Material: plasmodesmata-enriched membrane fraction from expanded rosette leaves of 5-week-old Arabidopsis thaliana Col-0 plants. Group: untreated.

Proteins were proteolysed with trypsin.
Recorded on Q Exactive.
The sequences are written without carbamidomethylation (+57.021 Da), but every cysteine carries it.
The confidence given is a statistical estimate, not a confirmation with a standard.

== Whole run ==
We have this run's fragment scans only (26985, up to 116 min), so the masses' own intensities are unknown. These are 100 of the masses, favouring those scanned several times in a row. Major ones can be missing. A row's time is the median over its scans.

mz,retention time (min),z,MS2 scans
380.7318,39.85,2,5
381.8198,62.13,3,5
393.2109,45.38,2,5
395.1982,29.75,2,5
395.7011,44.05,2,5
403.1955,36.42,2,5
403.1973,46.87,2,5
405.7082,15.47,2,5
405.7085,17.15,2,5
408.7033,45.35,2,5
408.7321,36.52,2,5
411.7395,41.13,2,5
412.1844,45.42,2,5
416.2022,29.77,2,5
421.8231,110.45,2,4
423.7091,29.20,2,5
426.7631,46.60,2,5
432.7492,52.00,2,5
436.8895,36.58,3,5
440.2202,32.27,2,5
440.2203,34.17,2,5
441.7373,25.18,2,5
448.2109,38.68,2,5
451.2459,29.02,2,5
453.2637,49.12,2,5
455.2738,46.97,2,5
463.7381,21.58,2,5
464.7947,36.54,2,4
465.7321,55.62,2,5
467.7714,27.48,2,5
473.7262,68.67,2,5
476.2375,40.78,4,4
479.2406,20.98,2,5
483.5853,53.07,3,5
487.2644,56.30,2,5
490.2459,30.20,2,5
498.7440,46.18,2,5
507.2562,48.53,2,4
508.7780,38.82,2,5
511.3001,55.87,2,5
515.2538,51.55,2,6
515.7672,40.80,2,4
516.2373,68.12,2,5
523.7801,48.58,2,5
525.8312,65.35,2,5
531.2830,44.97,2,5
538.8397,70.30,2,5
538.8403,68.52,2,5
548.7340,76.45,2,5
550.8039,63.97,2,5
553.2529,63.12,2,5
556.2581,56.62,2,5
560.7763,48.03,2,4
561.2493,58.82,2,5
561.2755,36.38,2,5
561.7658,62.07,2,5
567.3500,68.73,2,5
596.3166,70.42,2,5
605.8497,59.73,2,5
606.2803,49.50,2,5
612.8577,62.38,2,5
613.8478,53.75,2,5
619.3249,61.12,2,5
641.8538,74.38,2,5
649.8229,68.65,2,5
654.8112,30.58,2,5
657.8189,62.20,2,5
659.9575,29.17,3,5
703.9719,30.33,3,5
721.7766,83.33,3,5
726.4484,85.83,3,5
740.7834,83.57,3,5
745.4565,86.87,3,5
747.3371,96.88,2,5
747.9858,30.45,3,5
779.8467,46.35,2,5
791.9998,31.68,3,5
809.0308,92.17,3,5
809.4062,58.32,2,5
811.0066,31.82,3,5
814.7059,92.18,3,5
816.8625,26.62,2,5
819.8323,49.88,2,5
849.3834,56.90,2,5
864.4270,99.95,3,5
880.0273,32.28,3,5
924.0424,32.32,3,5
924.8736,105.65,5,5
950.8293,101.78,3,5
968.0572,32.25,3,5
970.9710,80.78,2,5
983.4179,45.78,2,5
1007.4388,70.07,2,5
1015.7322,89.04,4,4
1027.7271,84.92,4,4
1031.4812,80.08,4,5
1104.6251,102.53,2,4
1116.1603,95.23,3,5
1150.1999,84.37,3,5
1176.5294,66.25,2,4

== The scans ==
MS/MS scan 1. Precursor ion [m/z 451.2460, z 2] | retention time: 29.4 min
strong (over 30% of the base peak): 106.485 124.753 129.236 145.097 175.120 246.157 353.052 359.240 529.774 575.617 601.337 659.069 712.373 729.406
Explained peaks:
175.120,y1 +R
246.157,y2 +A
359.240,y3 +L
601.337,y5 +NQ
729.406,y6 +Q
712.373,y6-NH3
145.097,a2
Candidate peptides:
1) ATQNQLAR, probability 0.99

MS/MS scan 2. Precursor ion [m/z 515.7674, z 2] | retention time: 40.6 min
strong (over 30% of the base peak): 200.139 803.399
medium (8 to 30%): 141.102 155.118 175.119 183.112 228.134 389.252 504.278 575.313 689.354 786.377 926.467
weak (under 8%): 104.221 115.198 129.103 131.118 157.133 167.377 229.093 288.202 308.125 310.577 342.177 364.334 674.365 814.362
Explained peaks:
175.119,y1 +R
504.278,y4 +LES
575.313,y5 +A
689.354,y6 +N
803.399,y7 +N
228.134,b2 +LN
342.177,b3 +N
786.377,y7-NH3
200.139,a2
229.093,int. NN
Candidate peptides:
1) LNNNALESR, probability 0.98

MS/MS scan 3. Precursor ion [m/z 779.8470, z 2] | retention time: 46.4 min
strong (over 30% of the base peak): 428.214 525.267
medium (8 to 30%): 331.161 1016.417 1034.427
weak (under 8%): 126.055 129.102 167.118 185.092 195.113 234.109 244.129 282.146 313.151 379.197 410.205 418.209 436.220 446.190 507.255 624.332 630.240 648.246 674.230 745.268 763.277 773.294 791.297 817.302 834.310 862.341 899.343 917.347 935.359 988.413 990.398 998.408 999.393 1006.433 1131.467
Explained peaks:
234.109,y3 +SGA
428.214,y5 +PP
525.267,y6 +P
624.332,y7 +V
244.129,b2 +DK
331.161,b3 +S
446.190,b4 +D
648.246,b6 +SD
763.277,b7 +D
834.310,b8 +A
935.359,b9 +T
1034.427,b10 +V
410.205,y5-H2O
507.255,y6-H2O
313.151,b3-H2O
630.240,b6-H2O
745.268,b7-H2O
917.347,b9-H2O
1016.417,b10-H2O
1006.433,a10
167.118,int. PP-CO
185.092,int. PS
195.113,int. PP
282.146,int. PPS
379.197,int. PPPS
436.220,int. PPPSG
Candidate peptides:
1) DKSDSDDATVPPPSGA, probability 0.99

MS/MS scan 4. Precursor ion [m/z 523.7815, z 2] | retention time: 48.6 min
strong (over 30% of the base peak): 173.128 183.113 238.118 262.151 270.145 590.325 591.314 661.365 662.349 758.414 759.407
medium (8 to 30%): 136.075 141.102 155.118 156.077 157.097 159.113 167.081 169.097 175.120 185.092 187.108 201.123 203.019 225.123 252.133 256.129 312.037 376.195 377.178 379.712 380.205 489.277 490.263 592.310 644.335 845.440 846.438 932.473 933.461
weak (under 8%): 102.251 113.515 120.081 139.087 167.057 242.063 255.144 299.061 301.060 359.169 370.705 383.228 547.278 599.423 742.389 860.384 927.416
Explained peaks:
175.120,y1 +R
262.151,y2 +S
377.178,y3 +N[+0.9840]
490.263,y4 +L
591.314,y5 +T
662.349,y6 +A
759.407,y7 +P
380.205,y7++
846.438,y8 +S
933.461,y9 +S
201.123,b2 +LS
359.169,y3-H2O
644.335,y6-H2O
183.113,b2-H2O
270.145,b3-H2O
173.128,a2
141.102,int. PA-CO
157.097,int. SP-CO
167.081,int. SP-H2O
169.097,int. PA
185.092,int. SP
238.118,int. SPA-H2O
256.129,int. SPA
383.228,int. PATL
Candidate peptides:
1) LSSPATLN[+0.9840]SR, probability 0.85

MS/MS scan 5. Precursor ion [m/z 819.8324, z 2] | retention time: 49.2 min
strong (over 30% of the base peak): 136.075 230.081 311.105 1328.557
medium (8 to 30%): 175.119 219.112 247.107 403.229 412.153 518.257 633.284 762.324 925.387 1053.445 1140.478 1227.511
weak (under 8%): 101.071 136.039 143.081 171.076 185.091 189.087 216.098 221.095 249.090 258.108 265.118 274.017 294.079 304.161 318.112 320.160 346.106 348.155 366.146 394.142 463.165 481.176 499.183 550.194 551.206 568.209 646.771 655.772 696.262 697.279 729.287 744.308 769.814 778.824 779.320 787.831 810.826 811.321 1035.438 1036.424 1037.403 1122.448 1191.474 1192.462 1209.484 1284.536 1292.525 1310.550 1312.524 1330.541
Explained peaks:
175.119,y1 +R
304.161,y2 +E
403.229,y3 +V
518.257,y4 +D
633.284,y5 +D
762.324,y6 +E
925.387,y7 +Y
1053.445,y8 +Q
1140.478,y9 +S
1227.511,y10 +S
1328.557,y11 +T
311.105,b2 +YM[+15.9949]
412.153,b3 +T
499.183,b4 +S
744.308,y6-H2O
1035.438,y8-H2O
1036.424,y8-NH3
1310.550,y11-H2O
655.772,y11-H2O++
247.107,b2-CH4SO
348.155,b3-CH4SO
394.142,b3-H2O
481.176,b4-H2O
568.209,b5-H2O
696.262,b6-H2O
787.831,p-CH4SO++
810.826,p-H2O++
811.321,p-NH3++
171.076,int. TS-H2O
189.087,int. TS
216.098,int. SQ
221.095,int. M[+15.9949]T-CO
249.090,int. M[+15.9949]T
101.071,imm(Q)
136.075,imm(Y)
Candidate peptides:
1) YM[+15.9949]TSSQYEDDVER, probability 0.99

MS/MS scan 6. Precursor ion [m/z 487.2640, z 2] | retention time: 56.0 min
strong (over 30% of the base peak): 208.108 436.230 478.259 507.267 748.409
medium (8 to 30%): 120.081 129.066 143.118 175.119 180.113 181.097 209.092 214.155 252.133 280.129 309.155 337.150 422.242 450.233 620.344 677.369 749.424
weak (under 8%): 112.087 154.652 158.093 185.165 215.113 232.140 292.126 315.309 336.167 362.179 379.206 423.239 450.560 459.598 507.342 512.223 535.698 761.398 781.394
Explained peaks:
175.119,y1 +R
232.140,y2 +G
379.206,y3 +F
436.230,y4 +G
507.267,y5 +A
677.369,y7 +GI
748.409,y8 +A
423.239,y9++ +P
158.093,y1-NH3
215.113,y2-NH3
362.179,y3-NH3
208.108,b2-H2O
209.092,b2-NH3
280.129,b3-NH3
336.167,b4-H2O
337.150,b4-NH3
450.233,b5-NH3
781.394,b9-H2O
478.259,p-H2O++
129.066,int. AG
112.087,imm(R-NH3)
120.081,imm(F)
Candidate peptides:
1) QPAGIAGFGR, probability 0.99

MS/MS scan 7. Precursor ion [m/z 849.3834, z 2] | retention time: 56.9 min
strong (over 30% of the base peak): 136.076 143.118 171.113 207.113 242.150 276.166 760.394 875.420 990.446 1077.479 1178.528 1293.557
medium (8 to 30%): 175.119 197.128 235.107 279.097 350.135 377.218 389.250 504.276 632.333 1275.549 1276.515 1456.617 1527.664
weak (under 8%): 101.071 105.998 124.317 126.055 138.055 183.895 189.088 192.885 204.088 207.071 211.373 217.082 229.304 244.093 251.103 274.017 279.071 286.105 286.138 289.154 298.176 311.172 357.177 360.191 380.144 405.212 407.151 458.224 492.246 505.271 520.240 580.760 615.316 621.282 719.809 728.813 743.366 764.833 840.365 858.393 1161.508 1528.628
Explained peaks:
175.119,y1 +R
276.166,y2 +T
389.250,y3 +I
504.276,y4 +D
632.333,y5 +Q
760.394,y6 +Q
875.420,y7 +D
990.446,y8 +D
1077.479,y9 +S
1178.528,y10 +T
1293.557,y11 +D
1456.617,y12 +Y
728.813,y12++
1527.664,y13 +A
171.113,b2 +GL
242.150,b3 +A
405.212,b4 +Y
520.240,b5 +D
621.282,b6 +T
743.366,y6-NH3
858.393,y7-NH3
1161.508,y10-NH3
580.760,y10-H2O++
1275.549,y11-H2O
719.809,y12-H2O++
143.118,a2
377.218,a4
492.246,a5
189.088,int. TS
207.113,int. AY-CO
217.082,int. DT
235.107,int. AY
244.093,int. DQ
251.103,int. YD-CO
279.097,int. YD
350.135,int. AYD
357.177,int. QDI
380.144,int. YDT
458.224,int. QDIT
101.071,imm(Q)
136.076,imm(Y)
Candidate peptides:
1) GLAYDTSDDQQDITR, probability 0.99

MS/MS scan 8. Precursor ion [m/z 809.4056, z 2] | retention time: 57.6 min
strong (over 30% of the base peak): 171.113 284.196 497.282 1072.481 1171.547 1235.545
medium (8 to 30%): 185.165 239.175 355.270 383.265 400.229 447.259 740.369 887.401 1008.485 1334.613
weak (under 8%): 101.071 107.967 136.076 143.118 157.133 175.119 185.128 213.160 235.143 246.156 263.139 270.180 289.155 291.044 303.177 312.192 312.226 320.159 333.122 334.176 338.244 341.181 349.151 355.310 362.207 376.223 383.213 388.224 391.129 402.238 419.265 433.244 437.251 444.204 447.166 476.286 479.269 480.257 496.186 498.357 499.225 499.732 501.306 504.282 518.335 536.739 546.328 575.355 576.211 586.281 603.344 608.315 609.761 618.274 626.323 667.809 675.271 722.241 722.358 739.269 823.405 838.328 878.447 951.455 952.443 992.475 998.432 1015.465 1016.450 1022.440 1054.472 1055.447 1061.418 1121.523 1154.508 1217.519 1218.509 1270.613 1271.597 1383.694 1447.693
Explained peaks:
175.119,y1 +R
246.156,y2 +A
303.177,y3 +G
400.229,y4 +P
497.282,y5 +P
626.323,y6 +E
740.369,y7 +N
887.401,y8 +M[+15.9949]
444.204,y8++
1015.465,y9 +Q
1072.481,y10 +G
536.739,y10++
1235.545,y11 +Y
618.274,y11++
1334.613,y12 +V
667.809,y12++
1447.693,y13 +L
171.113,b2 +VA
284.196,b3 +L
383.265,b4 +V
546.328,b5 +Y
603.344,b6 +G
878.447,b8 +QM[+15.9949]
1121.523,b10 +NE
480.257,y5-NH3
608.315,y6-H2O
722.358,y7-H2O
823.405,y8-CH4SO
998.432,y9-NH3
499.225,y9-H2O++
1008.485,y10-CH4SO
1054.472,y10-H2O
1055.447,y10-NH3
1171.547,y11-CH4SO
1218.509,y11-NH3
586.281,y11-CH4SO++
609.761,y11-NH3++
1270.613,y12-CH4SO
1383.694,y13-CH4SO
143.118,a2
355.270,a4
518.335,a5
575.355,a6
157.133,int. AL-CO
185.128,int. AL
185.165,int. LV-CO
213.160,int. LV
235.143,int. VY-CO
263.139,int. VY
320.159,int. VYG
333.122,int. GQM[+15.9949]
349.151,int. YGQ
376.223,int. LVY
391.129,int. M[+15.9949]NE
433.244,int. LVYG
447.166,int. GQM[+15.9949]N
447.259,int. ALVY
496.186,int. YGQM[+15.9949]
101.071,imm(Q)
136.076,imm(Y)
499.732,y9-H2O++ iso1
Candidate peptides:
1) VALVYGQM[+15.9949]NEPPGAR, probability 0.99

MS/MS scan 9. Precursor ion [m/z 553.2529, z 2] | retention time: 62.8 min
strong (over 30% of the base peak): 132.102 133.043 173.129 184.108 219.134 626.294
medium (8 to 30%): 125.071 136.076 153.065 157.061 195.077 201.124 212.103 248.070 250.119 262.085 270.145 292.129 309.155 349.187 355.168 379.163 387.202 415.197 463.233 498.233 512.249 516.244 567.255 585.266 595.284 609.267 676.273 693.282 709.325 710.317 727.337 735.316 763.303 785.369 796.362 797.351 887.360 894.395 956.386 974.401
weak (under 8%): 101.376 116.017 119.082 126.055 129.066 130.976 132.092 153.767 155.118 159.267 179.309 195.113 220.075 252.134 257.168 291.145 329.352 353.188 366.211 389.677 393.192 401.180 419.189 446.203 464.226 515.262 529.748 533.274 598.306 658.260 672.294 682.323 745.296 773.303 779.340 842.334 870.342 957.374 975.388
Explained peaks:
132.102,y1 +I
219.134,y2 +S
379.163,y3 +C
797.351,y7
894.395,y8 +P
212.103,b2 +NP
309.155,b3 +P
463.233,b5 +PG
626.294,b6 +Y
727.337,b7 +T
887.360,b8 +C
974.401,b9 +S
201.124,y2-H2O
779.340,y7-H2O
195.077,b2-NH3
291.145,b3-H2O
292.129,b3-NH3
446.203,b5-NH3
609.267,b6-NH3
709.325,b7-H2O
710.317,b7-NH3
870.342,b8-NH3
956.386,b9-H2O
957.374,b9-NH3
184.108,a2
195.113,int. PP
220.075,int. CS-CO
248.070,int. CS
252.134,int. PPG
262.085,int. TC
349.187,int. PPPG
415.197,int. PPGY
419.189,int. PGYT
512.249,int. PPPGY
516.244,int. PPGYT
676.273,int. PPGYTC
133.043,imm(C(cam))
136.076,imm(Y)
Candidate peptides:
1) NPPPGYTCSI, probability 0.99

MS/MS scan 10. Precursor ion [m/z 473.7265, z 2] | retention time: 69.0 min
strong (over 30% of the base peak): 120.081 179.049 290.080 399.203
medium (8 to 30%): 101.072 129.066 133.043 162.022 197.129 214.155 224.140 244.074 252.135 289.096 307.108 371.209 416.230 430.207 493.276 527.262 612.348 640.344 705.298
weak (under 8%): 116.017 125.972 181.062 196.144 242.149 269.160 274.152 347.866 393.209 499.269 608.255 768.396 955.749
Explained peaks:
179.049,y1 +C
307.108,y2 +Q
608.255,y5 +PGF
705.298,y6 +P
242.149,b2 +QL
493.276,b5 +PPG
640.344,b6 +F
768.396,b7 +Q
289.096,y2-H2O
290.080,y2-NH3
224.140,b2-H2O
101.072,a1
214.155,a2
612.348,a6
252.135,int. PPG
399.203,int. PPGF
430.207,int. PGFQ
527.262,int. PPGFQ
120.081,imm(F)
133.043,imm(C(cam))
Candidate peptides:
1) QLPPGFQC, probability 0.98

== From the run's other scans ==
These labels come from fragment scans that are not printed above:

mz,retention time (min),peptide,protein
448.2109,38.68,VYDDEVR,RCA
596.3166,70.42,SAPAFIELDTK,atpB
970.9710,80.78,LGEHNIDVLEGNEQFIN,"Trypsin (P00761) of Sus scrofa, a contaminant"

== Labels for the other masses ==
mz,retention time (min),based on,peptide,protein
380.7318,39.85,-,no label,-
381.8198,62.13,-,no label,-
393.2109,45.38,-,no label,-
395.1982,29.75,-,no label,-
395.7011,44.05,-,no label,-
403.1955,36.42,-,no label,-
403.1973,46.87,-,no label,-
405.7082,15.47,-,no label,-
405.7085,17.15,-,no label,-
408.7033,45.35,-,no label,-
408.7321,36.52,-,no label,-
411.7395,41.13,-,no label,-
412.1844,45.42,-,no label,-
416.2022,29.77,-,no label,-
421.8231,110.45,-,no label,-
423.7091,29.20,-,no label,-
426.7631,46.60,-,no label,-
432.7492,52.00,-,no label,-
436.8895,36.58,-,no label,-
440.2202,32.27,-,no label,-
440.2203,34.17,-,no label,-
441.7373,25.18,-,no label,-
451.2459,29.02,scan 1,ATQNQLAR,atpA
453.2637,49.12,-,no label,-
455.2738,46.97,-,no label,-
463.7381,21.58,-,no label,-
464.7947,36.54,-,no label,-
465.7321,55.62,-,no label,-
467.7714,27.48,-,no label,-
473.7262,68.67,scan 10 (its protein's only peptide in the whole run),QLPPGFQC,hypothetical protein (A0A178W1A4) (rests on one peptide)
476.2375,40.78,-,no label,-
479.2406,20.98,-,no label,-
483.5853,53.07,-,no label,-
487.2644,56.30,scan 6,QPAGIAGFGR,Peptidase A1 domain-containing protein (A0A178VK55)
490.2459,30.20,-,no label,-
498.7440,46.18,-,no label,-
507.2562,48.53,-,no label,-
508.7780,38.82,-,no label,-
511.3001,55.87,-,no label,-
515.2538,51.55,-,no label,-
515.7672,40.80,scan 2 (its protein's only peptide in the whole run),LNNNALESR,CRM domain-containing protein (A0A2K1JMB7) (rests on one peptide)
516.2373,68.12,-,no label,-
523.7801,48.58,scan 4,LSSPATLN[+0.9840]SR,"Trypsin (P00761) of Sus scrofa, a contaminant"
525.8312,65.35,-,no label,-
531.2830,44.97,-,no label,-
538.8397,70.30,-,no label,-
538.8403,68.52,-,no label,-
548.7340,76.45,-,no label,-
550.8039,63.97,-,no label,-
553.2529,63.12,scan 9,NPPPGYTCSI,Bifunctional inhibitor/plant lipid transfer protein/seed storage helical domain-containing protein (A0A654ESF6)
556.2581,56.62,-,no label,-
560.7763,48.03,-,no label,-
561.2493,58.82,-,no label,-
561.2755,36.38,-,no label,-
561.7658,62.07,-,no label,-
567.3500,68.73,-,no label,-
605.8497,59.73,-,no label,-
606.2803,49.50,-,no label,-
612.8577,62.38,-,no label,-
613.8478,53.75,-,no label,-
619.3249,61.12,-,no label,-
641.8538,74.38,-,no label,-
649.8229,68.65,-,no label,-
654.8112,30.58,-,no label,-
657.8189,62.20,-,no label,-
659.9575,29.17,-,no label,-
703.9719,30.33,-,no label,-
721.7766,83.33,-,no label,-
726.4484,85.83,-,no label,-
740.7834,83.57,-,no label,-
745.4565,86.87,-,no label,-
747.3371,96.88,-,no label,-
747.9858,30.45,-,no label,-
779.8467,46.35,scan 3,DKSDSDDATVPPPSGA,OEP6
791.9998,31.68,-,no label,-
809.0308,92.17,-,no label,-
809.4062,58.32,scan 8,VALVYGQM[+15.9949]NEPPGAR,atpB
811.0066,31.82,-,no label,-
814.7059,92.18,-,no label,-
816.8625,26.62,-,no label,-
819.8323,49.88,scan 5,YM[+15.9949]TSSQYEDDVER,Uncharacterized protein (A0A178UIR5)
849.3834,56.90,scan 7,GLAYDTSDDQQDITR,RCA
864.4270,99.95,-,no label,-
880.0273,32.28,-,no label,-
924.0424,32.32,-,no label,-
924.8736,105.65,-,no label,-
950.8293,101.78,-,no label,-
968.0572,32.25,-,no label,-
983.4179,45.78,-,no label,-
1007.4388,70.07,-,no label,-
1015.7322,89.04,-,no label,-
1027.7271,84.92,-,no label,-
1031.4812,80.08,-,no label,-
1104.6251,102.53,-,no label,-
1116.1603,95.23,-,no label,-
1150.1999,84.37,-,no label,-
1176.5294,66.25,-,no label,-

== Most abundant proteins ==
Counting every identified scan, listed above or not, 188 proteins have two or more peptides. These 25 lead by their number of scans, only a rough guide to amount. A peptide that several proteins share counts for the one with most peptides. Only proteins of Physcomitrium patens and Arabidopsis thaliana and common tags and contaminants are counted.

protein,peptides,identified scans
"Trypsin (P00761, Sus scrofa), a common contaminant",27,192
"ATP synthase subunit beta, chloroplastic (atpB, P19366)",26,72
"Peroxidase 12 (PER12, Q96520)",14,55
"Bifunctional inhibitor/plant lipid transfer protein/seed storage helical domain-containing protein (AN1_LOCUS7698, A0A654ESF6)",7,53
"Ribulose bisphosphate carboxylase/oxygenase activase, chloroplastic (RCA, P10896)",24,45
"Eukaryotic aspartyl protease family protein (MOJ9.20, F4K5B9)",17,36
"At1g49750 (At1g49750, Q9FXA1)",13,36
"Keratin, type II cytoskeletal 1 (KRT1, P04264, Homo sapiens), a common contaminant",20,34
"Phosphoglycerate kinase 1, chloroplastic (PGK1, Q9LD57)",20,33
"Leucine-rich repeat (LRR) family protein (At3g20820, Q9LT39)",10,29
"Keratin, type I cytoskeletal 10 (KRT10, P13645, Homo sapiens), a common contaminant",19,28
"Cytochrome f (petA, P56771)",14,27
"Uncharacterized protein (AXX17_At5g42130, A0A178UIR5)",10,27
"Keratin, type II cytoskeletal 2 epidermal (KRT2, P35908, Homo sapiens), a common contaminant",16,26
"EP1-like glycoprotein 2 (At1g78830, Q9ZVA2)",11,26
"Keratin, type I cytoskeletal 9 (KRT9, P35527, Homo sapiens), a common contaminant",13,18
"Germin-like protein subfamily 3 member 3 (GER3, P94072)",5,18
"Peptidase A1 domain-containing protein (AXX17_At3g46910, A0A178VK55)",9,16
"ATP synthase subunit b, chloroplastic (atpF, P56759)",8,16
"Chaperone protein ClpC1, chloroplastic (CLPC1, Q9FI56)",13,14
"V-type proton ATPase catalytic subunit A (VHA-A, O23654)",10,13
"Leucine-rich repeat (LRR) family protein (At1g33590, A0A1P8AWX3)",11,12
"ATP synthase subunit alpha, chloroplastic (atpA, P56757)",8,12
"Glyceraldehyde-3-phosphate dehydrogenase GAPB, chloroplastic (GAPB, P25857)",9,11
"Protein PLASTID TRANSCRIPTIONALLY ACTIVE 16, chloroplastic (PTAC16, Q9STF2)",8,11